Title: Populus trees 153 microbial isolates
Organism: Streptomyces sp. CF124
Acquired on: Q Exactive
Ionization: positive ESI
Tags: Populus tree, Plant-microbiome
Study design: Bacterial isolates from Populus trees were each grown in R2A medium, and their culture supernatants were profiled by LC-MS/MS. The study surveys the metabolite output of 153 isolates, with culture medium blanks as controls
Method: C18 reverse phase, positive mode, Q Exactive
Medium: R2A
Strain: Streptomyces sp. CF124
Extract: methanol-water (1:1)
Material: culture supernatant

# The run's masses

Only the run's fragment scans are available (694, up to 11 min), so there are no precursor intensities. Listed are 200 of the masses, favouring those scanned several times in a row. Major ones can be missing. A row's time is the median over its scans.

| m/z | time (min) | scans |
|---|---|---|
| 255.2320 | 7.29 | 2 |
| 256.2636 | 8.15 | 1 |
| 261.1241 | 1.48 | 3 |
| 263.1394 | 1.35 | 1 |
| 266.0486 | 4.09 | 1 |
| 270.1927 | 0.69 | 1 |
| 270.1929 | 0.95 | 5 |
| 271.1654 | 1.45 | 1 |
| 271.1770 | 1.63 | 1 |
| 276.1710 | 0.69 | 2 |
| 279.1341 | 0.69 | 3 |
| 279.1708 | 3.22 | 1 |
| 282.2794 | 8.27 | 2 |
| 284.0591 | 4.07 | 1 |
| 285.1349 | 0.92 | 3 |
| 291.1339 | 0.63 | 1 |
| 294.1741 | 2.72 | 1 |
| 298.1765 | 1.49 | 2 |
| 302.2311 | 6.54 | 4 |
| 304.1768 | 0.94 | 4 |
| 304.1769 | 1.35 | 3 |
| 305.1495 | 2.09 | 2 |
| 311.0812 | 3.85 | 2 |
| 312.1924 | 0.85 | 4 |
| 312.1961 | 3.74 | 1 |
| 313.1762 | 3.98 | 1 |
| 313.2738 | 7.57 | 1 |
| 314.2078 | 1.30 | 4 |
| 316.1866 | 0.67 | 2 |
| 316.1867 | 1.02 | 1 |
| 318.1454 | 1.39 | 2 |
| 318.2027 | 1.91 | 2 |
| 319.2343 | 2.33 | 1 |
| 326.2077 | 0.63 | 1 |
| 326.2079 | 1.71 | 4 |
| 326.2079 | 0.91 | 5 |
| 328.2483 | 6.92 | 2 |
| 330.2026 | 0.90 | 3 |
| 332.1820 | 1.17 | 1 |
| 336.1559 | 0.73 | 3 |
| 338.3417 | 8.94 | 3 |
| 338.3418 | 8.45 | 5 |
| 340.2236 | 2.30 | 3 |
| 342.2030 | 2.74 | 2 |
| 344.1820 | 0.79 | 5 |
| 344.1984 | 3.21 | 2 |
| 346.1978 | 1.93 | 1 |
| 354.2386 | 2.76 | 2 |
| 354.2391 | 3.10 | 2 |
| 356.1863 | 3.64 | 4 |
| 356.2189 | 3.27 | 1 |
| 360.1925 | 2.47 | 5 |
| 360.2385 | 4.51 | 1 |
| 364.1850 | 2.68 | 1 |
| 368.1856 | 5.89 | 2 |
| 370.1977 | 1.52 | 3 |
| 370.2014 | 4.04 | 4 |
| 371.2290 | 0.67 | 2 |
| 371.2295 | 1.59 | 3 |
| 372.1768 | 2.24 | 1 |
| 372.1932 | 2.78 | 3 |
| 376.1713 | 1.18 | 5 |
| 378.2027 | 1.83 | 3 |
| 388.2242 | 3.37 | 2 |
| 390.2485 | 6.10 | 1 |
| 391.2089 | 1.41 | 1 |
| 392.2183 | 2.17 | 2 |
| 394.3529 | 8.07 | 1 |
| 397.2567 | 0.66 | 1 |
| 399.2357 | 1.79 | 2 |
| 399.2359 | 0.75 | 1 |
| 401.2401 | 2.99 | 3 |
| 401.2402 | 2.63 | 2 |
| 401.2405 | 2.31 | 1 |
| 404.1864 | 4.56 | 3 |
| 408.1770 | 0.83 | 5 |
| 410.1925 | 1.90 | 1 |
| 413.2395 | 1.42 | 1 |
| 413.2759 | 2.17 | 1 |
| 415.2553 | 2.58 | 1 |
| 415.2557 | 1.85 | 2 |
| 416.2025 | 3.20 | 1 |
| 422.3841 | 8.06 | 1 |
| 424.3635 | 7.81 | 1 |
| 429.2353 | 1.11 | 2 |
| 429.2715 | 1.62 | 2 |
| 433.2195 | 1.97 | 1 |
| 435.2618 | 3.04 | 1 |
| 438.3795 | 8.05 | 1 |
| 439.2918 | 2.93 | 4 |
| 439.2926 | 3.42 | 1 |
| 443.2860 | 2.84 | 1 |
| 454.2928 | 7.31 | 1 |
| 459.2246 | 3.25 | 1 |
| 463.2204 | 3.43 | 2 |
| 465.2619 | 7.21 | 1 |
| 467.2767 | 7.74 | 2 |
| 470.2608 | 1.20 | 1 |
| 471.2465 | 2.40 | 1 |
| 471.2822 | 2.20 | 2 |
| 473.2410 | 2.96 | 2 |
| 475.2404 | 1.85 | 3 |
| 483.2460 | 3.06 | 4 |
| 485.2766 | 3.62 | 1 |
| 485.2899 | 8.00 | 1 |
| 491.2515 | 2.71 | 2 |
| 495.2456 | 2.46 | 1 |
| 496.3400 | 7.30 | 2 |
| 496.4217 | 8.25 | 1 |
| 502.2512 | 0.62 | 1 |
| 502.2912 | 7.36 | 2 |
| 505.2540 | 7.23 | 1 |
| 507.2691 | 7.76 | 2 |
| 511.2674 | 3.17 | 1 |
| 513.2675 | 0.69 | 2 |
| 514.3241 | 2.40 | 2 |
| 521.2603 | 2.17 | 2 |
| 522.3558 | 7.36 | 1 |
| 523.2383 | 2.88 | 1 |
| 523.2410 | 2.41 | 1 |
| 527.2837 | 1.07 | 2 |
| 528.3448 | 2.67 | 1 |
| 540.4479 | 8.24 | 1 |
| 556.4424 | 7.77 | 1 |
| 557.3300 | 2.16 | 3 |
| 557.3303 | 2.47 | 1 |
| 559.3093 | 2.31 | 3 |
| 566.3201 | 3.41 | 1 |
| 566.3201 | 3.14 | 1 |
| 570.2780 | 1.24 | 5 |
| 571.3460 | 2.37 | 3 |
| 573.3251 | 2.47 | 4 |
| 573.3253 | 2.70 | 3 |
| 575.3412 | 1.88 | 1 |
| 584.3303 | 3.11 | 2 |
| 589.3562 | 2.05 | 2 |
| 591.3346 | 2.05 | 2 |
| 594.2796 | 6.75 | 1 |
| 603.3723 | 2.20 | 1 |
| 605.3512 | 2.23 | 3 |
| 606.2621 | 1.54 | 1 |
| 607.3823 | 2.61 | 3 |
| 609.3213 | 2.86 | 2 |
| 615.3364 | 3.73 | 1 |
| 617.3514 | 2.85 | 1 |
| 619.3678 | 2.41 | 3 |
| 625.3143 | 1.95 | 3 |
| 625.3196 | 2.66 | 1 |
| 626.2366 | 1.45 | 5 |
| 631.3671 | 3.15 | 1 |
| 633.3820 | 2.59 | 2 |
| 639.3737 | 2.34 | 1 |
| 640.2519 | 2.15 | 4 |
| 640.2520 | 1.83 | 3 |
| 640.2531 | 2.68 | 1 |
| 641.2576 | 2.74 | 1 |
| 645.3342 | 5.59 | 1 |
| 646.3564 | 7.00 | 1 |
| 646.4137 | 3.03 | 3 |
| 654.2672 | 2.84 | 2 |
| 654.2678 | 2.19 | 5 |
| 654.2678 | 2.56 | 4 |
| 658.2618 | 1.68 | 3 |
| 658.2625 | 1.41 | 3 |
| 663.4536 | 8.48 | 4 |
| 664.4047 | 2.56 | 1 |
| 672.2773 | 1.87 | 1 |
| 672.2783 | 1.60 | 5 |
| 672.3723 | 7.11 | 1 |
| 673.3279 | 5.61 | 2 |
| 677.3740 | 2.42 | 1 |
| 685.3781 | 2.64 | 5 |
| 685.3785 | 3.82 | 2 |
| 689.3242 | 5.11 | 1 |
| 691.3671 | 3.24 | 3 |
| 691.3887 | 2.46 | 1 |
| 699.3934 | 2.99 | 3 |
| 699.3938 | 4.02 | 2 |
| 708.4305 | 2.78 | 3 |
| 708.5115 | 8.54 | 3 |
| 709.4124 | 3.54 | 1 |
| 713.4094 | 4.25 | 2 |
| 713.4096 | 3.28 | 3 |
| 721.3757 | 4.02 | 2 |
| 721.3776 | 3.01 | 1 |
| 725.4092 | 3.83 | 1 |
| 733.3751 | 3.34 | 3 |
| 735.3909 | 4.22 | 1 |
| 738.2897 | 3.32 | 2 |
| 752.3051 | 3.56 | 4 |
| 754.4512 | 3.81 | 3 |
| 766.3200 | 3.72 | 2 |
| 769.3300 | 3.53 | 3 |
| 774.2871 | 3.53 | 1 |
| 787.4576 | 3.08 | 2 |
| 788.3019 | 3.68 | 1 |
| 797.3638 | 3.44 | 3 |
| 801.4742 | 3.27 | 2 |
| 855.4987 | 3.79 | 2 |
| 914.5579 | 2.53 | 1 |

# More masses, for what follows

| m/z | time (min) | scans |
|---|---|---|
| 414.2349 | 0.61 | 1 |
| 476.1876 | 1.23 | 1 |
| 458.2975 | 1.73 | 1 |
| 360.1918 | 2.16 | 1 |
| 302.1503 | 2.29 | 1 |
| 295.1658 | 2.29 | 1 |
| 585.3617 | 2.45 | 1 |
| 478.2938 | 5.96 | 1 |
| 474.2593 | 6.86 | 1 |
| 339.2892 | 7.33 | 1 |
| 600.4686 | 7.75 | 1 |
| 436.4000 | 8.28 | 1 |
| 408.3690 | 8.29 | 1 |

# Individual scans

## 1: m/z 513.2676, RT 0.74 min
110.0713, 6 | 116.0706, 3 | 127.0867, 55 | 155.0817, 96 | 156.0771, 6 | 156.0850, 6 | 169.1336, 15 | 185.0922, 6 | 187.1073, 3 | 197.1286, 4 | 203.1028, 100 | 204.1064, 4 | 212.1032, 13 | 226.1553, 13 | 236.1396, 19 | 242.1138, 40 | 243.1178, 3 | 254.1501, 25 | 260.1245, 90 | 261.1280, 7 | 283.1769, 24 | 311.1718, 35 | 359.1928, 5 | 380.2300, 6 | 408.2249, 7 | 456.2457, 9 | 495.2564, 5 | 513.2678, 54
[M+H]+ of C22H36N6O8; probably CC(C)C(NC(=O)C1CCCN1C(=O)CN)C(=O)NCC(=O)N1CCCC1C(=O)NC(CO)C(=O)O or a near isomer. Likely class: Polypeptides.
Peaks: 110.0713: C5H8N3+; 127.0867: C6H11N2O+; 155.0817: C7H11N2O2+; 156.0771: C6H10N3O2+; 169.1336: C9H17N2O+; 185.0922: C8H13N2O3+; 203.1028: C8H15N2O4+; 212.1032: C9H14N3O3+; 226.1553: C11H20N3O2+; 236.1396: C12H18N3O2+; 242.1138: C10H16N3O4+; 254.1501: C12H20N3O3+; 260.1245: C10H18N3O5+; 283.1769: C13H23N4O3+; 311.1718: C14H23N4O4+; 359.1928: C15H27N4O6+ (loss of C7H10N2O2); 380.2300: C18H30N5O4+ (loss of C4H7NO4); 408.2249: C19H30N5O5+ (loss of C3H7NO3); 456.2457: C20H34N5O7+ (loss of C2H3NO); 495.2564: C22H35N6O7+ (loss of H2O); 513.2678: precursor

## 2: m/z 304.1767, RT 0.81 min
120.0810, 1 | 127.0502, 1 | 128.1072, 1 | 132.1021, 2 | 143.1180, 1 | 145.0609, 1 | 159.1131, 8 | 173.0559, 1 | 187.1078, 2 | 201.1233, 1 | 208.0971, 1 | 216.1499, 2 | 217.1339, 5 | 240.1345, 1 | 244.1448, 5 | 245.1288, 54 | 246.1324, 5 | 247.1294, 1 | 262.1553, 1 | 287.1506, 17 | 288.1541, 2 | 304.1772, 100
[M+H]+ of C15H21N5O2; a weak lead is N=C(N)NCCCC1NC(=O)C(Cc2ccccc2)NC1=O or something close to it. Likely class: Carboxylic acids and derivatives.
Peaks: 159.1131: C7H15N2O2+ (loss of C8H7N3); 217.1339: C13H17N2O+ (loss of C2H5N3O); 244.1448: C14H18N3O+ (loss of CH4N2O); 245.1288: C14H17N2O2+ (loss of CH5N3); 287.1506: C15H19N4O2+ (loss of NH3); 304.1772: precursor

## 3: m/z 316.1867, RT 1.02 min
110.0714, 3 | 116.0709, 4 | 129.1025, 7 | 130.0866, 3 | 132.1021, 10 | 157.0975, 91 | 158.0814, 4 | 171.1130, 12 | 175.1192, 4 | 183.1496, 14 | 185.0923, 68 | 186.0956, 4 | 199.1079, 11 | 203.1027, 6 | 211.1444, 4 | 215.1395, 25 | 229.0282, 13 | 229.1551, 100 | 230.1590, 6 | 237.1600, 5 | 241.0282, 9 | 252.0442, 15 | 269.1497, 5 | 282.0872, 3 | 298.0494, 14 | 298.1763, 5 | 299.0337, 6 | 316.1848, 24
[M+H]+ of C14H25N3O5; a weak lead is Ser-Pro-Ile, CCC(C)C(NC(=O)C1CCCN1C(=O)C(N)CO)C(=O)O or something close to it.
Peaks: 116.0709: C5H10NO2+; 129.1025: C6H13N2O+ (loss of C8H13NO4); 132.1021: C6H14NO2+ (loss of C8H12N2O3); 157.0975: C7H13N2O2+ (loss of C7H13NO3); 158.0814: C7H12NO3+ (loss of C7H14N2O2); 171.1130: C8H15N2O2+ (loss of C6H11NO3); 183.1496: C10H19N2O+ (loss of C4H7NO4); 185.0923: C8H13N2O3+ (loss of C6H13NO2); 199.1079: C9H15N2O3+ (loss of C5H11NO2); 203.1027: C8H15N2O4+ (loss of C6H11NO); 211.1444: C11H19N2O2+ (loss of C3H7NO3); 215.1395: C10H19N2O3+ (loss of C4H7NO2); 229.1551: C11H21N2O3+ (loss of C3H5NO2); 237.1600: C13H21N2O2+ (loss of CH5NO3); 269.1497: C13H21N2O4+ (loss of CH5NO); 298.1763: C14H24N3O4+ (loss of H2O); 316.1848: precursor
Ranked candidates for C14H25N3O5 [M+H]+: Ser-Pro-Ile, CCC(C)C(NC(=O)C1CCCN1C(=O)C(N)CO)C(=O)O: 0.18; Ser-Pro-Leu, CC(C)CC(NC(=O)C1CCCN1C(=O)C(N)CO)C(=O)O: 0.09; none of these: 0.73

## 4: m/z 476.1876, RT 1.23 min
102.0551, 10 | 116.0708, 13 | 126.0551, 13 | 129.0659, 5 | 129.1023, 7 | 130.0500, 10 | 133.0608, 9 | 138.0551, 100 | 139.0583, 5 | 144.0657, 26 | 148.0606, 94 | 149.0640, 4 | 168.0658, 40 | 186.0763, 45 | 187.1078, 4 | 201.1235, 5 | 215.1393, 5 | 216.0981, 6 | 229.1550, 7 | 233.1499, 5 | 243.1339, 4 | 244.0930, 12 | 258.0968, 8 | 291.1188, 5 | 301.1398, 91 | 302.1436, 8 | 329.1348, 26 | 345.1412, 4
Formula C19H29N3O11, ion [M+H]+. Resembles (anNAM)-Ae (OC1C2COC(O2)C(NC(C)=O)C1OC(C)C(=O)NC(C)C(=O)NC(CCC(=O)O)C(=O)O) but not peak for peak; possibly an isomer. (Organic acids and derivatives > Carboxylic acids and derivatives).
Peaks: 102.0551: C4H8NO2+; 116.0708: C5H10NO2+; 126.0551: C6H8NO2+; 129.1023: C6H13N2O+; 130.0500: C5H8NO3+; 138.0551: C7H8NO2+; 144.0657: C6H10NO3+; 148.0606: C5H10NO4+; 168.0658: C8H10NO3+; 186.0763: C8H12NO4+; 258.0968: C11H16NO6+; 301.1398: C13H21N2O6+ (loss of C6H9NO5); 329.1348: C14H21N2O7+ (loss of C5H9NO4)

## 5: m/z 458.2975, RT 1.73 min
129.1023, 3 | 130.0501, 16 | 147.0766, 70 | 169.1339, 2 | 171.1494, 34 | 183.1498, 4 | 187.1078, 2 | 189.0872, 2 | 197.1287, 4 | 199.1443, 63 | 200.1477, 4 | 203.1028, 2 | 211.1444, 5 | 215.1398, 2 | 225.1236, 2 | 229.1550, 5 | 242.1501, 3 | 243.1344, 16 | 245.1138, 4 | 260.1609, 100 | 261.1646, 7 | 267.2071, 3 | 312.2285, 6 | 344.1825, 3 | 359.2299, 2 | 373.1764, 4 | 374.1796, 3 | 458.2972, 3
[M+H]+ of C21H39N5O6; a weak lead is CCC(C)C(NC(=O)C(NC(=O)C(N)C(C)C)C(C)C)C(=O)NC(CCC(N)=O)C(=O)O or something close to it.
Peaks: 130.0501: C5H8NO3+; 147.0766: C5H11N2O3+; 171.1494: C9H19N2O+; 183.1498: C10H19N2O+; 199.1443: C10H19N2O2+; 211.1444: C11H19N2O2+; 229.1550: C11H21N2O3+; 243.1344: C11H19N2O4+; 260.1609: C11H22N3O4+ (loss of C10H18N2O2); 312.2285: C16H30N3O3+ (loss of C5H10N2O3); 458.2972: precursor

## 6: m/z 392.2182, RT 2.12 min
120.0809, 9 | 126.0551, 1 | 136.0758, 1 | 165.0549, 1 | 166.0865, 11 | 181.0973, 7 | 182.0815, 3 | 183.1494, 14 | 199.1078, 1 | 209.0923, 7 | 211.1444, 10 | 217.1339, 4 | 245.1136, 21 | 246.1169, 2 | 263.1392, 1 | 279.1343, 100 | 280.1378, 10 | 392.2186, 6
[M+H]+ of C20H29N3O5; a weak lead is Ile-Pro-Tyr, CCC(C)C(N)C(=O)N1CCCC1C(=O)NC(Cc1ccc(O)cc1)C(=O)O or something close to it. Likely class: Carboxylic acids and derivatives.
Peaks: 120.0809: C8H10N+; 166.0865: C9H12NO2+; 181.0973: C9H13N2O2+; 183.1494: C10H19N2O+; 209.0923: C10H13N2O3+ (loss of C10H17NO2); 211.1444: C11H19N2O2+ (loss of C9H11NO3); 245.1136: C10H17N2O5+ (loss of C10H13N); 279.1343: C14H19N2O4+ (loss of C6H11NO); 392.2186: precursor
Ranked candidates for C20H29N3O5 [M+H]+: Ile-Pro-Tyr, CCC(C)C(N)C(=O)N1CCCC1C(=O)NC(Cc1ccc(O)cc1)C(=O)O: 0.16; Leu-Pro-Tyr, CC(C)CC(N)C(=O)N1CCCC1C(=O)NC(Cc1ccc(O)cc1)C(=O)O: 0.11; none of these: 0.73

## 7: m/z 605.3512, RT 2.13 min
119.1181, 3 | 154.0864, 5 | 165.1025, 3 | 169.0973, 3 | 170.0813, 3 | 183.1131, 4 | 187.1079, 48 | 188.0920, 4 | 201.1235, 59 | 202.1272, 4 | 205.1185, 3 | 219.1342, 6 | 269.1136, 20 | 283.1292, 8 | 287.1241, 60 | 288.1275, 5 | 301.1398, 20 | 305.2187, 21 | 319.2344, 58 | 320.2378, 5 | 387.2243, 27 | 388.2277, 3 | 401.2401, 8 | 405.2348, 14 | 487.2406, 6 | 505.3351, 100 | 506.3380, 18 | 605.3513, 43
[M+H]+ of C26H48N6O10; a weak lead is NCCCCCN(O)C(=O)CCC(=O)NCCCCCN(O)C(=O)CCC(=O)NCCCCN(O)C(=O)CCC(=O)O or something close to it. Likely class: Fatty Acyls.
Peaks: 154.0864: C8H12NO2+; 183.1131: C9H15N2O2+; 187.1079: C8H15N2O3+; 219.1342: C9H19N2O4+; 269.1136: C12H17N2O5+; 283.1292: C13H19N2O5+; 287.1241: C12H19N2O6+; 301.1398: C13H21N2O6+; 305.2187: C13H29N4O4+; 319.2344: C14H31N4O4+; 405.2348: C17H33N4O7+; 487.2406: C21H35N4O9+ (loss of C5H14N2O); 505.3351: C22H45N6O7+ (loss of C4H4O3); 605.3513: precursor
Ranked candidates for C26H48N6O10 [M+H]+: NCCCCCN(O)C(=O)CCC(=O)NCCCCCN(O)C(=O)CCC(=O)NCCCCN(O)C(=O)CCC(=O)O: 0.32; NCCCCCN(O)C(=O)CCC(=O)NCCCCN(O)C(=O)CCC(=O)NCCCCCN(O)C(=O)CCC(=O)O: 0.16; NCCCCN(O)C(=O)CCC(=O)NCCCCCN(O)C(=O)CCC(=O)NCCCCCN(O)C(=O)CCC(=O)O: 0.13; none of these: 0.39

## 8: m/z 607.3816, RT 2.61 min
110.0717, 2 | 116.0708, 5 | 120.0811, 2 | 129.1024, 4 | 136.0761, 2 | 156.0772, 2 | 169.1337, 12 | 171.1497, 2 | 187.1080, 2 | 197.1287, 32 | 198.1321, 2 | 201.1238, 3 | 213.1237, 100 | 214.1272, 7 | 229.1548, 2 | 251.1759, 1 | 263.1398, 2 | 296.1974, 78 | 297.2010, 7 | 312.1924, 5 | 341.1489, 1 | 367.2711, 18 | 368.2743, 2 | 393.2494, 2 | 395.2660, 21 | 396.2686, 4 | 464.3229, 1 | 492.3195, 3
[M+H]+ of C30H50N6O7; a weak lead is CC(C)C(NC(=O)C1CCCN1)C(=O)NC(C(=O)NC(C(=O)N1CCCC1C(=O)N1CCCC1C(=O)O)C(C)C)C(C)C or something close to it. Likely class: Polypeptides.
Peaks: 116.0708: C5H10NO2+; 169.1337: C9H17N2O+; 197.1287: C10H17N2O2+; 213.1237: C10H17N2O3+; 296.1974: C15H26N3O3+; 312.1924: C15H26N3O4+; 367.2711: C19H35N4O3+; 395.2660: C20H35N4O4+

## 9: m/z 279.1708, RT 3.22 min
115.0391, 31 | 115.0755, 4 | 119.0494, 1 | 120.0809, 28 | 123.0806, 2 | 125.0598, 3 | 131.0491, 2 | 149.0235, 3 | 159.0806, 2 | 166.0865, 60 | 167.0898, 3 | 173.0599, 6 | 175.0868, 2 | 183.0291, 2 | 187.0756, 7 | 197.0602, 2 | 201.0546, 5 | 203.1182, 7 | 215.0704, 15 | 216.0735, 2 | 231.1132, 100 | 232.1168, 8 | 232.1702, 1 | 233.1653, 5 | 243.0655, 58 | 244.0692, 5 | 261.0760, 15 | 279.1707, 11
[M+H]+ of C15H22N2O3; a weak lead is H-Leu-Phe-OH, CC(C)CC(N)C(=O)NC(Cc1ccccc1)C(=O)O or something close to it. Likely class: Carboxylic acids and derivatives.
Peaks: 115.0391: C5H7O3+ (loss of C10H16N2); 115.0755: C6H11O2+ (loss of C9H12N2O); 120.0809: C8H10N+ (loss of C7H13NO3); 166.0865: C9H12NO2+ (loss of C6H11NO); 187.0756: C12H11O2+; 203.1182: C12H15N2O+ (loss of C3H8O2); 231.1132: C13H15N2O2+; 233.1653: C14H21N2O+ (loss of CH2O2); 279.1707: precursor

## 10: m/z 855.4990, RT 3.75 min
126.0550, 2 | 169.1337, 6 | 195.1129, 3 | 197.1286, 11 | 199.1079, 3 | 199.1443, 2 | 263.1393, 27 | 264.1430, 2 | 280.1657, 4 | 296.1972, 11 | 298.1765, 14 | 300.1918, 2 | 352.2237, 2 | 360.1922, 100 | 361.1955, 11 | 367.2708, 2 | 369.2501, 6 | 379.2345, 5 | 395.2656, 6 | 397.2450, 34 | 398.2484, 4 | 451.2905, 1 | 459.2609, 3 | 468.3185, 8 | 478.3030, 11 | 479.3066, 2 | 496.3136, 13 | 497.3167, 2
[M+H]+ of C43H66N8O10; a weak lead is CC(C)C(NC(=O)C(NC(=O)C1CCCN1C(=O)C(N)C(C)O)C(C)C)C(=O)NC(C(=O)N1CCCC1C(=O)N1CCCC1C(=O)NC(Cc1ccccc1)C(=O)O)C(C)C or something close to it. Likely class: Polypeptides.
Peaks: 169.1337: C9H17N2O+; 197.1286: C10H17N2O2+; 263.1393: C14H19N2O3+; 296.1972: C15H26N3O3+; 298.1765: C14H24N3O4+

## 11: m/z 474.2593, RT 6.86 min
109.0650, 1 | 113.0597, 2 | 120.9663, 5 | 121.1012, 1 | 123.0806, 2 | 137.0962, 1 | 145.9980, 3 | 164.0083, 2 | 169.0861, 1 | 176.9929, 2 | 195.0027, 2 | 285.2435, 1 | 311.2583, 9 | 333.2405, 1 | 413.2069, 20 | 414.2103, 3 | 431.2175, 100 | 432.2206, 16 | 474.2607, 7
A weak lead: LPE 16:1, C21H42NO7P, [M+Na]+.
Peaks: 311.2583: C19H35O3+ (loss of C2H7NNaO4P); 413.2069: C19H35NaO6P+ (loss of C2H7NO); 431.2175: C19H37NaO7P+ (loss of C2H5N); 474.2607: precursor

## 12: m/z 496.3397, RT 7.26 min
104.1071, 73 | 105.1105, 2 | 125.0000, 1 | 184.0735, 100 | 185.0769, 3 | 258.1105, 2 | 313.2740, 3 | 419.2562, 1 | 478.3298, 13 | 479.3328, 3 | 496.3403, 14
[M+H]+ of LPC 16:0, C24H50NO7P (rule-based lipid annotation). The spectrum gives chain length, not branching or attachment site.
Peaks: 104.1071: C5H14NO+; 184.0735: C5H15NO4P+; 478.3298: C24H49NO6P+ (loss of H2O); 496.3403: precursor

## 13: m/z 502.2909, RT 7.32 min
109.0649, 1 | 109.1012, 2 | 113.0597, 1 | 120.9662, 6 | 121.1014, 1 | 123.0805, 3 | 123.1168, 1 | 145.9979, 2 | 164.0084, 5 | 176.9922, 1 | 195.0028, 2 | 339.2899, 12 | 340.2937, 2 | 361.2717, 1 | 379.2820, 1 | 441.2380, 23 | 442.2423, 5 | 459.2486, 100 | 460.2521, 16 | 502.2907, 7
[M+Na]+ of LPE 18:1, C23H46NO7P; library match, given at the level the spectrum supports. Double-bond position and branching are not determined. Class: lysophosphatidylethanolamine.
Peaks: 109.1012: C8H13+; 121.1014: C9H13+; 123.1168: C9H15+; 145.9979: C2H6NNaO3P+; 164.0084: C2H8NNaO4P+; 176.9922: C3H7NaO5P+; 195.0028: C3H9NaO6P+; 339.2899: C21H39O3+ (loss of C2H7NNaO4P); 361.2717: C21H38NaO3+ (loss of C2H8NO4P); 379.2820: C21H40NaO4+ (loss of C2H6NO3P); 441.2380: C21H39NaO6P+ (loss of C2H7NO); 459.2486: C21H41NaO7P+ (loss of C2H5N); 502.2907: precursor

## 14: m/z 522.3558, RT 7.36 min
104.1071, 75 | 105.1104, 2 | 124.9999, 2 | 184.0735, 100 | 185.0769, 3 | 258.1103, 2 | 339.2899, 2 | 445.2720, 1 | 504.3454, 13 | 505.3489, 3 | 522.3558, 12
[M+H]+ of LPC 18:1, C26H52NO7P (rule-based lipid annotation). Double-bond position and branching are not determined.
Peaks: 104.1071: C5H14NO+; 184.0735: C5H15NO4P+; 504.3454: C26H51NO6P+ (loss of H2O); 522.3558: precursor

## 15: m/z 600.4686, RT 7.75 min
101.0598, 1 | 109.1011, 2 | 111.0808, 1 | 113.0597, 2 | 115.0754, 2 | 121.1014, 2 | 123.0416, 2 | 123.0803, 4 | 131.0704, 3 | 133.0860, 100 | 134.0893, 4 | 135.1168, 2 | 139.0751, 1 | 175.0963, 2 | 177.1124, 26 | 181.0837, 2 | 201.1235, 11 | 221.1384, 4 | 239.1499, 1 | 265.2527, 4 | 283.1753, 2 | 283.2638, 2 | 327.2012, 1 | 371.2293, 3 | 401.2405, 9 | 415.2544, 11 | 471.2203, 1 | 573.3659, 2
[M+NH4]+ of C30H62O10; probably Polidocanol, CCCCCCCCCCCCOCCOCCOCCOCCOCCOCCOCCOCCOCCO or a near isomer. Likely class: Organooxygen compounds.
Peaks: 133.0860: C6H13O3+; 177.1124: C8H17O4+; 415.2544: C18H39O10+ (loss of C12H27N)

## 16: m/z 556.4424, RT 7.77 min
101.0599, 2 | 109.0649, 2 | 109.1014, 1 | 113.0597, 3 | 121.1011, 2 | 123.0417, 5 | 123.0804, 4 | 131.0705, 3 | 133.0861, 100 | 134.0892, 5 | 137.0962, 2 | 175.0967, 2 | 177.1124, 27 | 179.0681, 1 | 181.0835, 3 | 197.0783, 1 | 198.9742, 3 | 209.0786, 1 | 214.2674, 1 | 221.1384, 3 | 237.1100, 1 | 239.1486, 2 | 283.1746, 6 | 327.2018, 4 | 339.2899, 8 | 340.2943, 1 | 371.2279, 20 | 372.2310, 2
[M+NH4]+ of C28H58O9; a weak lead is Octaethylene glycol monododecyl ether, CCCCCCCCCCCCOCCOCCOCCOCCOCCOCCOCCOCCO or something close to it. Likely class: Organooxygen compounds.
Peaks: 123.0804: C8H11O+; 133.0861: C6H13O3+; 177.1124: C8H17O4+; 283.1746: C12H27O7+; 327.2018: C14H31O8+; 371.2279: C16H35O9+ (loss of C12H27N)

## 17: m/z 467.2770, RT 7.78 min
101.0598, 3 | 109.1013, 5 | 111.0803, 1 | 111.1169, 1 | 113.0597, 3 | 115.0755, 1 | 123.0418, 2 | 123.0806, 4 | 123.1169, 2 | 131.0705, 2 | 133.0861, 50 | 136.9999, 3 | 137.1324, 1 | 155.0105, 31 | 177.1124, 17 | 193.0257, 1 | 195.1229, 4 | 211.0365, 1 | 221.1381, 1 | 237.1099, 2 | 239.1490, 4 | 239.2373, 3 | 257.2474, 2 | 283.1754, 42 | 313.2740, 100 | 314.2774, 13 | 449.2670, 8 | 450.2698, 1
Probably LPG 16:0, C22H45O9P, as [M+H-H2O]+.
Peaks: 109.1013: C8H13+; 123.0806: C8H11O+; 133.0861: C6H13O3+; 155.0105: C3H8O5P+; 177.1124: C8H17O4+; 313.2740: C19H37O3+ (loss of C3H7O5P); 449.2670: C22H42O7P+ (loss of H2O)

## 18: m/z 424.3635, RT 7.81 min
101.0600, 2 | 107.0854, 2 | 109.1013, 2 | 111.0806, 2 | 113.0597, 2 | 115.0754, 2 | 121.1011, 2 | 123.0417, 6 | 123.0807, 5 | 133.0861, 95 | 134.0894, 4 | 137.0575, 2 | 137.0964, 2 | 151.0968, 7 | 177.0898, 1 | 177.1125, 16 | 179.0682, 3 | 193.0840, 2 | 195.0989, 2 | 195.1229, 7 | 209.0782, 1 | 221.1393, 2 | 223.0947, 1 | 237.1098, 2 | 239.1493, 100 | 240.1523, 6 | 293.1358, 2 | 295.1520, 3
[M+NH4]+ of C22H46O6; probably Laureth-5, CCCCCCCCCCCCOCCOCCOCCOCCOCCO or a near isomer. Likely class: Organooxygen compounds.
Peaks: 123.0807: C8H11O+; 151.0968: C6H15O4+; 195.1229: C8H19O5+; 239.1493: C10H23O6+ (loss of C12H27N)
Ranked candidates for C22H46O6 [M+NH4]+: Laureth-5, CCCCCCCCCCCCOCCOCCOCCOCCOCCO: 0.44; CCCCCCCCCCC(C)OCCOCCOCCOCCOCCO: 0.17; CCCCCCCCCC(CC)OCCOCCOCCOCCOCCO: 0.04; CCCCCCCC(CCCC)OCCOCCOCCOCCOCCO: 0.03; none of these: 0.32

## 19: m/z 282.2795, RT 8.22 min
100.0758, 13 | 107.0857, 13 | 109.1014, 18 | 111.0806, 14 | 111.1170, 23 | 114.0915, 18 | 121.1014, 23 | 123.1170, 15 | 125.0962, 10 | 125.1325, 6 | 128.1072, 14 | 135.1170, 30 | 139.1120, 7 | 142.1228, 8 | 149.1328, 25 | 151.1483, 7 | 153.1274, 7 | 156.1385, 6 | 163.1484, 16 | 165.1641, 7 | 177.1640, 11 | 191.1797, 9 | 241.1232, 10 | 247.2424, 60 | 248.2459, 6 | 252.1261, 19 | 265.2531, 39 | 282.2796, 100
A weak lead: FA 18:1 amide, C18H35NO, [M+H]+.
Peaks: 100.0758: C5H10NO+ (loss of C13H26); 107.0857: C8H11+; 109.1014: C8H13+ (loss of C10H23NO); 111.0806: C7H11O+ (loss of C11H25N); 111.1170: C8H15+ (loss of C10H21NO); 114.0915: C6H12NO+ (loss of C12H24); 121.1014: C9H13+; 123.1170: C9H15+ (loss of C9H21NO); 125.0962: C8H13O+ (loss of C10H23N); 125.1325: C9H17+ (loss of C9H19NO); 128.1072: C7H14NO+ (loss of C11H22); 135.1170: C10H15+; 139.1120: C9H15O+ (loss of C9H21N); 142.1228: C8H16NO+ (loss of C10H20); 149.1328: C11H17+; 151.1483: C11H19+ (loss of C7H17NO); 153.1274: C10H17O+ (loss of C8H19N); 156.1385: C9H18NO+ (loss of C9H18); 165.1641: C12H21+ (loss of C6H15NO); 247.2424: C18H31+ (loss of H2O + NH3); 265.2531: C18H33O+ (loss of NH3); 282.2796: precursor

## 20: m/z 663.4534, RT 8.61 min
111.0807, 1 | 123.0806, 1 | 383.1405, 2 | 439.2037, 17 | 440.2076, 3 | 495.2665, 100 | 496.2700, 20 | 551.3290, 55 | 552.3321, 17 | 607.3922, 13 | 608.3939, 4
[M+H]+ of C42H63O4P, probably Tris(2,4-di-tert-butylphenyl)phosphate, CC(C)(C)c1ccc(OP(=O)(Oc2ccc(C(C)(C)C)cc2C(C)(C)C)Oc2ccc(C(C)(C)C)cc2C(C)(C)C)c(C(C)(C)C)c1. Likely class: Organic phosphoric acids and derivatives.
Peaks: 439.2037: C26H32O4P+; 495.2665: C30H40O4P+ (loss of C12H24); 551.3290: C34H48O4P+ (loss of C8H16); 607.3922: C38H56O4P+ (loss of C4H8)
Ranked candidates for C42H63O4P [M+H]+: Tris(2,4-di-tert-butylphenyl)phosphate, CC(C)(C)c1ccc(OP(=O)(Oc2ccc(C(C)(C)C)cc2C(C)(C)C)Oc2ccc(C(C)(C)C)cc2C(C)(C)C)c(C(C)(C)C)c1: 0.84; none of these: 0.16

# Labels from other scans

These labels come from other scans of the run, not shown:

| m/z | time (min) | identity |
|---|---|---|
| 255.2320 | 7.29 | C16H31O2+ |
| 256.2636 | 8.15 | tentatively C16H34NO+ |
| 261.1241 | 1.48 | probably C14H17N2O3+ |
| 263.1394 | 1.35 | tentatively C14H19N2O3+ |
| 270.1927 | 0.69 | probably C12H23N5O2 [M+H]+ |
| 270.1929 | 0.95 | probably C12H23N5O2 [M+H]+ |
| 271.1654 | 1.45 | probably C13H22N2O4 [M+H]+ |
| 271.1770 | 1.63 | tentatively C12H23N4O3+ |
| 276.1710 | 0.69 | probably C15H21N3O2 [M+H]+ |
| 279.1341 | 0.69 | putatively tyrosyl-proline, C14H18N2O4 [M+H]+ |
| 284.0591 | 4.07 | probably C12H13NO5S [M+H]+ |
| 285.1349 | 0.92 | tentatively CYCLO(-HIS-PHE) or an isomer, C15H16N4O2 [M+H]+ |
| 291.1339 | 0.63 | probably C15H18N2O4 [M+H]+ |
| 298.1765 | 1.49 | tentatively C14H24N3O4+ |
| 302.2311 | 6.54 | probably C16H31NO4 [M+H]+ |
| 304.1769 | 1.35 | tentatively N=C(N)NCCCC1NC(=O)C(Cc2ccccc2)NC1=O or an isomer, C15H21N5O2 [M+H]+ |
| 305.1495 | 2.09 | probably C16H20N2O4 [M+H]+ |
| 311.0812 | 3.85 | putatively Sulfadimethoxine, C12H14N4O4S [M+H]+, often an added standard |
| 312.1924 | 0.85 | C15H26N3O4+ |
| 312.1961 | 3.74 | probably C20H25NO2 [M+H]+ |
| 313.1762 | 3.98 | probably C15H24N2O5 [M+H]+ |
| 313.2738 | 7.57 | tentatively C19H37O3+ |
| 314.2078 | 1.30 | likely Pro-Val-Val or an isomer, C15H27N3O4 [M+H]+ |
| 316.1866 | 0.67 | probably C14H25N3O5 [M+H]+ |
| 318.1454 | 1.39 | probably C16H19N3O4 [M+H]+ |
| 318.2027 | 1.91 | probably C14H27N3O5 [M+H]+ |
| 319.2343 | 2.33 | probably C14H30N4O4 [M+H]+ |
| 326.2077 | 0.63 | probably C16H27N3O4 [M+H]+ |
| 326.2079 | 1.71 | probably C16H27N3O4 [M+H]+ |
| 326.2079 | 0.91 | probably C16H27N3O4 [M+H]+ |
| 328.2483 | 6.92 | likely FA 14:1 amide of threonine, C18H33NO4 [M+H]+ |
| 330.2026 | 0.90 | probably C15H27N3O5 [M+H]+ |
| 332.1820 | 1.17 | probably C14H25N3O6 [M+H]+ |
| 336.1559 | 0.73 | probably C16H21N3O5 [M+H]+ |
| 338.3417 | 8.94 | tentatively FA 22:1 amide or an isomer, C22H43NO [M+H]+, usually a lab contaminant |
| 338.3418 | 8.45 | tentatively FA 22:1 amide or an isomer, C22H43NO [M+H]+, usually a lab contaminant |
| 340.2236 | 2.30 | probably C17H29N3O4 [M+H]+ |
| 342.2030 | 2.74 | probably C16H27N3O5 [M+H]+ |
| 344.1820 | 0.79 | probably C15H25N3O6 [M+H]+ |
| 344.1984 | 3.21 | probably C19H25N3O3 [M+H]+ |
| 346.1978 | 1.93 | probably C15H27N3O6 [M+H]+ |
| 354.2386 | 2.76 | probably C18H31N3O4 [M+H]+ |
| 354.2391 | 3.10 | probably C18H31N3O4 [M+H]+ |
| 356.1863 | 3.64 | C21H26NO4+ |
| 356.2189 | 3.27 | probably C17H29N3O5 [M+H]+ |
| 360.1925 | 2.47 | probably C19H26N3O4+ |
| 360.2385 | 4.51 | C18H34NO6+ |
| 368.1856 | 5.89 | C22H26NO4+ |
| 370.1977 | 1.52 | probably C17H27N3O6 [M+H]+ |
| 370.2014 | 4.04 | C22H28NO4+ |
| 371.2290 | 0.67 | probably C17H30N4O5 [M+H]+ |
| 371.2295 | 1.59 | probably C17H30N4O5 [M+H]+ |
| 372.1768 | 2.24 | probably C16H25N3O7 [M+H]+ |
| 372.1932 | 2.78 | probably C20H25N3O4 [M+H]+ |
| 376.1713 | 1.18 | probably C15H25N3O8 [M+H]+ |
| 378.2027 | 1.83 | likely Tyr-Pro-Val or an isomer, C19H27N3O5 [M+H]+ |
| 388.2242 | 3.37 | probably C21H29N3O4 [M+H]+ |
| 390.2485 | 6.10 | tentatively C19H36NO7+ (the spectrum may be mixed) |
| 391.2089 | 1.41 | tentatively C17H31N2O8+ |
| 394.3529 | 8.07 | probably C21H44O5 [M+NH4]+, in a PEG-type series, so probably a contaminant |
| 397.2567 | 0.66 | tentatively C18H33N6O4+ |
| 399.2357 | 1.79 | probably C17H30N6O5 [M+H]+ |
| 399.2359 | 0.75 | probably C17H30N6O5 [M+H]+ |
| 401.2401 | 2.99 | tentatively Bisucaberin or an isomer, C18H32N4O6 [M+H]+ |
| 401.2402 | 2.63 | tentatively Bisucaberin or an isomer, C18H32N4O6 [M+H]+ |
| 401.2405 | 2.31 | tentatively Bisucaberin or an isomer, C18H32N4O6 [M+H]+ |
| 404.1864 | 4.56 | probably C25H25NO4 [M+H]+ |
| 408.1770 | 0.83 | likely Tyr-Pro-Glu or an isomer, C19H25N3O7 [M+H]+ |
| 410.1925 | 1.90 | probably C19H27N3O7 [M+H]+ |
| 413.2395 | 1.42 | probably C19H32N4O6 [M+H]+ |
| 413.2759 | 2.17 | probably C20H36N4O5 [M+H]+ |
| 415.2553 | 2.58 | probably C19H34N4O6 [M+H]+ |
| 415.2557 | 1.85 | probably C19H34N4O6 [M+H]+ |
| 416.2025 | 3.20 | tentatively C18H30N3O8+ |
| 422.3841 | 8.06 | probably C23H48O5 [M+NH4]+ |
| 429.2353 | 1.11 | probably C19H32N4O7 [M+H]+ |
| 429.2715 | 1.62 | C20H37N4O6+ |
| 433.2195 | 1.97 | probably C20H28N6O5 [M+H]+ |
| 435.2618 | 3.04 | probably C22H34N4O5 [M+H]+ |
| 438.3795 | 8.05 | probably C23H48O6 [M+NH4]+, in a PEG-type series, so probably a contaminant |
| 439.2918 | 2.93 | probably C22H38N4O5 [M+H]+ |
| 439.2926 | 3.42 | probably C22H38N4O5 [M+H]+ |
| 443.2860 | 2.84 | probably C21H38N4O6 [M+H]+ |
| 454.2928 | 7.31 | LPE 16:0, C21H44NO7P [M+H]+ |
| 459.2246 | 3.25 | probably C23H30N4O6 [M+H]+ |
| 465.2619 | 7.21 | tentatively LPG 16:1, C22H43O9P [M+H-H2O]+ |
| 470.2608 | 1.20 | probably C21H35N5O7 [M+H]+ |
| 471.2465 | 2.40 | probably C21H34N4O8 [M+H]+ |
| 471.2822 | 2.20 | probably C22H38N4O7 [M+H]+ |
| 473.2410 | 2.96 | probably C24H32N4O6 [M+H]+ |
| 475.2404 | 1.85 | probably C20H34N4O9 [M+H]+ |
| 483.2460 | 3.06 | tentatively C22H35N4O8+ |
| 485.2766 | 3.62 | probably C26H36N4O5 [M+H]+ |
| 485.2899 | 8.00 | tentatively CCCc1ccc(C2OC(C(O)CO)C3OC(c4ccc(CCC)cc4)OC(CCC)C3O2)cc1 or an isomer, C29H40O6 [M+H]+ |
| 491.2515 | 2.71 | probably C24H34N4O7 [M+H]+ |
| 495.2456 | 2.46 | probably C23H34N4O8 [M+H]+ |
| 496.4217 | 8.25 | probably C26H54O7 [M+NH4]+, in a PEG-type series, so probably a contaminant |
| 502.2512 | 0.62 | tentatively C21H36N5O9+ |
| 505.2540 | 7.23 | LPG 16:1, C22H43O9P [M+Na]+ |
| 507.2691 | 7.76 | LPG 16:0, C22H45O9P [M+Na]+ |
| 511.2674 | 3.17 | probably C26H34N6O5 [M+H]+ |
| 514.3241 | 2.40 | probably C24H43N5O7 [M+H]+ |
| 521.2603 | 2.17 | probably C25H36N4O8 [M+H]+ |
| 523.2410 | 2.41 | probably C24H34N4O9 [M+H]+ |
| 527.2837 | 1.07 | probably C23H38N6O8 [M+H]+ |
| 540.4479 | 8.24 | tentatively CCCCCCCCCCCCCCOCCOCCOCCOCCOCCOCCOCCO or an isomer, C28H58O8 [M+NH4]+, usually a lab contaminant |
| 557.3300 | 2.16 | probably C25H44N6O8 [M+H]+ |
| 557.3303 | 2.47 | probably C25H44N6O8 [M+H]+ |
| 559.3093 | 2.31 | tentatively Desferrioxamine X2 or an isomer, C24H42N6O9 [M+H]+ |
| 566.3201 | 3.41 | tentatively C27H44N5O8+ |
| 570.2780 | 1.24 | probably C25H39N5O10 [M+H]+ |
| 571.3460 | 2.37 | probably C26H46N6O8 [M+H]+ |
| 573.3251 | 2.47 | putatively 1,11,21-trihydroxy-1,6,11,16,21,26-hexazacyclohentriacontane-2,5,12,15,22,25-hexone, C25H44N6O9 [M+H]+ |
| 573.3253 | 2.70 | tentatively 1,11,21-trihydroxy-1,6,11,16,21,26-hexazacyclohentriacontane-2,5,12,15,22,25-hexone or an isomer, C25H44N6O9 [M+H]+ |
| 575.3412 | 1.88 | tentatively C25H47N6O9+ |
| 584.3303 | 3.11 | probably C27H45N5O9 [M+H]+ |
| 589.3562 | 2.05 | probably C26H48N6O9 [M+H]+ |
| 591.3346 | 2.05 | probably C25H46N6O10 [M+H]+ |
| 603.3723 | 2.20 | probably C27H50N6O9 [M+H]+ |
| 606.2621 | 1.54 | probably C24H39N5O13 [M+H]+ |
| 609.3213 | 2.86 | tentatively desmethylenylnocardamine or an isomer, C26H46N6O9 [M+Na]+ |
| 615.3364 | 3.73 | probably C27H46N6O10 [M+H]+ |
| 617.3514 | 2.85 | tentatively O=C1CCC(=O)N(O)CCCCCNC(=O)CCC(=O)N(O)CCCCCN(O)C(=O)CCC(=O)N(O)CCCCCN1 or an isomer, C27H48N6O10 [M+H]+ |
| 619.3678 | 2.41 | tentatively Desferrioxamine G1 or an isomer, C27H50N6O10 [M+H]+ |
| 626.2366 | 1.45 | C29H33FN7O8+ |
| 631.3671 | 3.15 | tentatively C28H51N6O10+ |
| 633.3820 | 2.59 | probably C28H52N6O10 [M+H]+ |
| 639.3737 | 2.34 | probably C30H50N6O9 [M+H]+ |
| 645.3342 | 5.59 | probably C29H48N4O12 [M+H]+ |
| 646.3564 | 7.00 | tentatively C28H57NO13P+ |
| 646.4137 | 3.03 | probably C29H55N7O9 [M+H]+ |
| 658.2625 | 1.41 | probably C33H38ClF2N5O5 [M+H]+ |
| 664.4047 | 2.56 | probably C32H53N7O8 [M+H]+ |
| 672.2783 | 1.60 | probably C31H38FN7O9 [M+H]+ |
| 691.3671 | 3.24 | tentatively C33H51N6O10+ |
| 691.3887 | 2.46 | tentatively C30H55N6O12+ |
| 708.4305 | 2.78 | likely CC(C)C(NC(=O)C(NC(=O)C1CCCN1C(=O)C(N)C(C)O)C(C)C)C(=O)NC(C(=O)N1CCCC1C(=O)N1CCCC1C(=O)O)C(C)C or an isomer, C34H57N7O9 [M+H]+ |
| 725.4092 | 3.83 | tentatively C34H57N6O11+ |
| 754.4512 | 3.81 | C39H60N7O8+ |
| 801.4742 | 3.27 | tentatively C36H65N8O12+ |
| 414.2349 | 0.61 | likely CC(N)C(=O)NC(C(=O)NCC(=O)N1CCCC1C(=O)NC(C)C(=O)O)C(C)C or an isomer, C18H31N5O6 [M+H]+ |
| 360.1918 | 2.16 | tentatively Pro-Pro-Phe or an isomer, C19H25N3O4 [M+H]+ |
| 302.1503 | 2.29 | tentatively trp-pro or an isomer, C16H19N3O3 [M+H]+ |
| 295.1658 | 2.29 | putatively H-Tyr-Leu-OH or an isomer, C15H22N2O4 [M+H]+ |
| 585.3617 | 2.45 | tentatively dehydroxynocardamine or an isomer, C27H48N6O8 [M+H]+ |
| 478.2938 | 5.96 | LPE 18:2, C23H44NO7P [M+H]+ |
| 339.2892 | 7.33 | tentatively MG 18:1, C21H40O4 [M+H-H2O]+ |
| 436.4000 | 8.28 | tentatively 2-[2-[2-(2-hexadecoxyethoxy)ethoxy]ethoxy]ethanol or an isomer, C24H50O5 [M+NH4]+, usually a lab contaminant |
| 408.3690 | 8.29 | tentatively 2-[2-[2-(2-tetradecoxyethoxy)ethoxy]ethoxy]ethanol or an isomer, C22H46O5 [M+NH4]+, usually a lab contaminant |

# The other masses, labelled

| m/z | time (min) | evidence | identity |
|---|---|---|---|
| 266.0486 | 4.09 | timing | probably [M+H-H2O]+ of the molecule that gives 284.0591 (C12H13NO5S) |
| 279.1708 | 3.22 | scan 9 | tentatively H-Leu-Phe-OH or an isomer, C15H22N2O3 [M+H]+ |
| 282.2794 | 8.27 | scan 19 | tentatively FA 18:1 amide, C18H35NO [M+H]+, usually a lab contaminant |
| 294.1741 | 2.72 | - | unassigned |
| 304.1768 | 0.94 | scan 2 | tentatively N=C(N)NCCCC1NC(=O)C(Cc2ccccc2)NC1=O or an isomer, C15H21N5O2 [M+H]+ |
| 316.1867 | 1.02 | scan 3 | tentatively Ser-Pro-Ile or an isomer, C14H25N3O5 [M+H]+ |
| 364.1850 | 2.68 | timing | probably [M+Na]+ of the molecule that gives 342.2030 (C16H27N3O5) |
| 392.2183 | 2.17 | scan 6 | tentatively Ile-Pro-Tyr or an isomer, C20H29N3O5 [M+H]+ |
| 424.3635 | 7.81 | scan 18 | likely Laureth-5 or an isomer, C22H46O6 [M+NH4]+, usually a lab contaminant |
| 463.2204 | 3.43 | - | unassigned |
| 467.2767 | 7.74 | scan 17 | likely LPG 16:0, C22H45O9P [M+H-H2O]+ |
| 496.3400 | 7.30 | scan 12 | LPC 16:0, C24H50NO7P [M+H]+ |
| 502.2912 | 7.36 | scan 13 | putatively LPE 18:1, C23H46NO7P [M+Na]+ |
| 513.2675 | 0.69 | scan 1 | likely CC(C)C(NC(=O)C1CCCN1C(=O)CN)C(=O)NCC(=O)N1CCCC1C(=O)NC(CO)C(=O)O or an isomer, C22H36N6O8 [M+H]+ |
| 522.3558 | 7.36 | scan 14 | LPC 18:1, C26H52NO7P [M+H]+ |
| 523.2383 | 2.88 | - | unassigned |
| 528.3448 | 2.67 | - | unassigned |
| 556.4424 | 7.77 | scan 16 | tentatively Octaethylene glycol monododecyl ether or an isomer, C28H58O9 [M+NH4]+, usually a lab contaminant |
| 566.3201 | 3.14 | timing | probably [M+H-H2O]+ of the molecule that gives 584.3303 (C27H45N5O9) |
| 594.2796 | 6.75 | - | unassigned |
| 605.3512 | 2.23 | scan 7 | tentatively NCCCCCN(O)C(=O)CCC(=O)NCCCCCN(O)C(=O)CCC(=O)NCCCCN(O)C(=O)CCC(=O)O or an isomer, C26H48N6O10 [M+H]+ |
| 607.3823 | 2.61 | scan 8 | tentatively CC(C)C(NC(=O)C1CCCN1)C(=O)NC(C(=O)NC(C(=O)N1CCCC1C(=O)N1CCCC1C(=O)O)C(C)C)C(C)C or an isomer, C30H50N6O7 [M+H]+ |
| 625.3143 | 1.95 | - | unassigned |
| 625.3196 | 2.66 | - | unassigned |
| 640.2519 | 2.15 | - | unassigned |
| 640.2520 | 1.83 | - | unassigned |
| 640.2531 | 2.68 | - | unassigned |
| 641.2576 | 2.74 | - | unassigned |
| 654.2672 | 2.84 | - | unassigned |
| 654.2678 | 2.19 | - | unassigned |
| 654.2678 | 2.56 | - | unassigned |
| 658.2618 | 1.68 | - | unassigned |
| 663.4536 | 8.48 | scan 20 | likely Tris(2,4-di-tert-butylphenyl)phosphate, C42H63O4P [M+H]+, usually a lab contaminant |
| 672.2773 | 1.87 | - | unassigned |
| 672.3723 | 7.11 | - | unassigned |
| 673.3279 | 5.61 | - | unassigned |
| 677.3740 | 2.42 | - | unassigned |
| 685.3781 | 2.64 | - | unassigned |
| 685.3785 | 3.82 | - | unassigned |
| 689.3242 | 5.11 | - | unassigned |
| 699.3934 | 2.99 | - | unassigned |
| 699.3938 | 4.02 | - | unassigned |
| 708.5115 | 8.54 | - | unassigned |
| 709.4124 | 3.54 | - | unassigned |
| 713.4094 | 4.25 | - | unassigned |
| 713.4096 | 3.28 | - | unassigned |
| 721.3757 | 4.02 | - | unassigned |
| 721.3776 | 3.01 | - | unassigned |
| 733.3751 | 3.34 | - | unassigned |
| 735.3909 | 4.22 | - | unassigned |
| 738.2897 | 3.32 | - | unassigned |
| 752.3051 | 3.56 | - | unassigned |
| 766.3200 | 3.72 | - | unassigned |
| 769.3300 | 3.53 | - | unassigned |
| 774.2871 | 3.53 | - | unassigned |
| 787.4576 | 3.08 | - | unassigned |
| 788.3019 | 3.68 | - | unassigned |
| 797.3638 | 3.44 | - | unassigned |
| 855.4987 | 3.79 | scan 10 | tentatively CC(C)C(NC(=O)C(NC(=O)C1CCCN1C(=O)C(N)C(C)O)C(C)C)C(=O)NC(C(=O)N1CCCC1C(=O)N1CCCC1C(=O)NC(Cc1ccccc1)C(=O)O)C(C)C or an isomer, C43H66N8O10 [M+H]+ |
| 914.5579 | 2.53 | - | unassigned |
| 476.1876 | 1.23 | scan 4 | tentatively (anNAM)-Ae or an isomer, C19H29N3O11 [M+H]+ |
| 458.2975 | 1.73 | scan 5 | tentatively CCC(C)C(NC(=O)C(NC(=O)C(N)C(C)C)C(C)C)C(=O)NC(CCC(N)=O)C(=O)O or an isomer, C21H39N5O6 [M+H]+ |
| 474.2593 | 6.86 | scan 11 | tentatively LPE 16:1, C21H42NO7P [M+Na]+ |
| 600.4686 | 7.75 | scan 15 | likely Polidocanol or an isomer, C30H62O10 [M+NH4]+, usually a lab contaminant |

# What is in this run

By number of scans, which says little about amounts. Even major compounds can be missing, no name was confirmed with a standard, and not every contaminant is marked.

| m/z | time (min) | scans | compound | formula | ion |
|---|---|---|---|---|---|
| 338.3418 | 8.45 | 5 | tentatively FA 22:1 amide or an isomer, usually a lab contaminant | C22H43NO | [M+H]+ |
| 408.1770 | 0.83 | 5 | likely Tyr-Pro-Glu or an isomer | C19H25N3O7 | [M+H]+ |
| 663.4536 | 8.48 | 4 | likely Tris(2,4-di-tert-butylphenyl)phosphate, usually a lab contaminant | C42H63O4P | [M+H]+ |
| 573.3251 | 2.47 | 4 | putatively 1,11,21-trihydroxy-1,6,11,16,21,26-hexazacyclohentriacontane-2,5,12,15,22,25-hexone | C25H44N6O9 | [M+H]+ |
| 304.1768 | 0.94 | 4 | tentatively N=C(N)NCCCC1NC(=O)C(Cc2ccccc2)NC1=O or an isomer | C15H21N5O2 | [M+H]+ |
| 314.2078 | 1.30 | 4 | likely Pro-Val-Val or an isomer | C15H27N3O4 | [M+H]+ |
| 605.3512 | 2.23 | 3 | tentatively NCCCCCN(O)C(=O)CCC(=O)NCCCCCN(O)C(=O)CCC(=O)NCCCCN(O)C(=O)CCC(=O)O or an isomer | C26H48N6O10 | [M+H]+ |
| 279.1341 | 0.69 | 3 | putatively tyrosyl-proline | C14H18N2O4 | [M+H]+ |
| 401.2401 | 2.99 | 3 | tentatively Bisucaberin or an isomer | C18H32N4O6 | [M+H]+ |
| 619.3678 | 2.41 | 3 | tentatively Desferrioxamine G1 or an isomer | C27H50N6O10 | [M+H]+ |
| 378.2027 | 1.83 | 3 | likely Tyr-Pro-Val or an isomer | C19H27N3O5 | [M+H]+ |
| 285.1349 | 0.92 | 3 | tentatively CYCLO(-HIS-PHE) or an isomer | C15H16N4O2 | [M+H]+ |
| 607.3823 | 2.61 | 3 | tentatively CC(C)C(NC(=O)C1CCCN1)C(=O)NC(C(=O)NC(C(=O)N1CCCC1C(=O)N1CCCC1C(=O)O)C(C)C)C(C)C or an isomer | C30H50N6O7 | [M+H]+ |
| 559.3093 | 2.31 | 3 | tentatively Desferrioxamine X2 or an isomer | C24H42N6O9 | [M+H]+ |
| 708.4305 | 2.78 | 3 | likely CC(C)C(NC(=O)C(NC(=O)C1CCCN1C(=O)C(N)C(C)O)C(C)C)C(=O)NC(C(=O)N1CCCC1C(=O)N1CCCC1C(=O)O)C(C)C or an isomer | C34H57N7O9 | [M+H]+ |
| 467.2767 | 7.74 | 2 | likely LPG 16:0 | C22H45O9P | [M+H-H2O]+ |
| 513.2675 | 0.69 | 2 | likely CC(C)C(NC(=O)C1CCCN1C(=O)CN)C(=O)NCC(=O)N1CCCC1C(=O)NC(CO)C(=O)O or an isomer | C22H36N6O8 | [M+H]+ |
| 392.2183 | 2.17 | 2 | tentatively Ile-Pro-Tyr or an isomer | C20H29N3O5 | [M+H]+ |
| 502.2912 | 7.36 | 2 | putatively LPE 18:1 | C23H46NO7P | [M+Na]+ |
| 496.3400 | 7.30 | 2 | LPC 16:0 | C24H50NO7P | [M+H]+ |
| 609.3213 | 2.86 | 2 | tentatively desmethylenylnocardamine or an isomer | C26H46N6O9 | [M+Na]+ |
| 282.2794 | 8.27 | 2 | tentatively FA 18:1 amide, usually a lab contaminant | C18H35NO | [M+H]+ |
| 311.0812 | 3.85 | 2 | putatively Sulfadimethoxine, often an added standard | C12H14N4O4S | [M+H]+ |
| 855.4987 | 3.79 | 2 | tentatively CC(C)C(NC(=O)C(NC(=O)C1CCCN1C(=O)C(N)C(C)O)C(C)C)C(=O)NC(C(=O)N1CCCC1C(=O)N1CCCC1C(=O)NC(Cc1ccccc1)C(=O)O)C(C)C or an isomer | C43H66N8O10 | [M+H]+ |
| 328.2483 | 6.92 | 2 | likely FA 14:1 amide of threonine | C18H33NO4 | [M+H]+ |
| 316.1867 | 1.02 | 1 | tentatively Ser-Pro-Ile or an isomer | C14H25N3O5 | [M+H]+ |
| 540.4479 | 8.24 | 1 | tentatively CCCCCCCCCCCCCCOCCOCCOCCOCCOCCOCCOCCO or an isomer, usually a lab contaminant | C28H58O8 | [M+NH4]+ |
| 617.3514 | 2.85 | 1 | tentatively O=C1CCC(=O)N(O)CCCCCNC(=O)CCC(=O)N(O)CCCCCN(O)C(=O)CCC(=O)N(O)CCCCCN1 or an isomer | C27H48N6O10 | [M+H]+ |
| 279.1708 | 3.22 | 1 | tentatively H-Leu-Phe-OH or an isomer | C15H22N2O3 | [M+H]+ |
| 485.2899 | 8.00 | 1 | tentatively CCCc1ccc(C2OC(C(O)CO)C3OC(c4ccc(CCC)cc4)OC(CCC)C3O2)cc1 or an isomer | C29H40O6 | [M+H]+ |
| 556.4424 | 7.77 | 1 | tentatively Octaethylene glycol monododecyl ether or an isomer, usually a lab contaminant | C28H58O9 | [M+NH4]+ |
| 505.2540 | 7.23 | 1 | LPG 16:1 | C22H43O9P | [M+Na]+ |
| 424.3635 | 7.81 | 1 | likely Laureth-5 or an isomer, usually a lab contaminant | C22H46O6 | [M+NH4]+ |
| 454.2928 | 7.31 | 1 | LPE 16:0 | C21H44NO7P | [M+H]+ |
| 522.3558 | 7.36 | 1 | LPC 18:1 | C26H52NO7P | [M+H]+ |
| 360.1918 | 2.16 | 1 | tentatively Pro-Pro-Phe or an isomer | C19H25N3O4 | [M+H]+ |
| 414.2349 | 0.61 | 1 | likely CC(N)C(=O)NC(C(=O)NCC(=O)N1CCCC1C(=O)NC(C)C(=O)O)C(C)C or an isomer | C18H31N5O6 | [M+H]+ |
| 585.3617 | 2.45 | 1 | tentatively dehydroxynocardamine or an isomer | C27H48N6O8 | [M+H]+ |
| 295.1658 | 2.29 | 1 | putatively H-Tyr-Leu-OH or an isomer | C15H22N2O4 | [M+H]+ |
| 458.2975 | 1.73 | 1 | tentatively CCC(C)C(NC(=O)C(NC(=O)C(N)C(C)C)C(C)C)C(=O)NC(CCC(N)=O)C(=O)O or an isomer | C21H39N5O6 | [M+H]+ |
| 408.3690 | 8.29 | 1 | tentatively 2-[2-[2-(2-tetradecoxyethoxy)ethoxy]ethoxy]ethanol or an isomer, usually a lab contaminant | C22H46O5 | [M+NH4]+ |
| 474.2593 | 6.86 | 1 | tentatively LPE 16:1 | C21H42NO7P | [M+Na]+ |
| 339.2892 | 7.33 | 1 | tentatively MG 18:1 | C21H40O4 | [M+H-H2O]+ |
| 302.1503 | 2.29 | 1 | tentatively trp-pro or an isomer | C16H19N3O3 | [M+H]+ |
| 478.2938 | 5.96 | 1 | LPE 18:2 | C23H44NO7P | [M+H]+ |
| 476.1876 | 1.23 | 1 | tentatively (anNAM)-Ae or an isomer | C19H29N3O11 | [M+H]+ |
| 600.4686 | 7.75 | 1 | likely Polidocanol or an isomer, usually a lab contaminant | C30H62O10 | [M+NH4]+ |
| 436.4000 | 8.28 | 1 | tentatively 2-[2-[2-(2-hexadecoxyethoxy)ethoxy]ethoxy]ethanol or an isomer, usually a lab contaminant | C24H50O5 | [M+NH4]+ |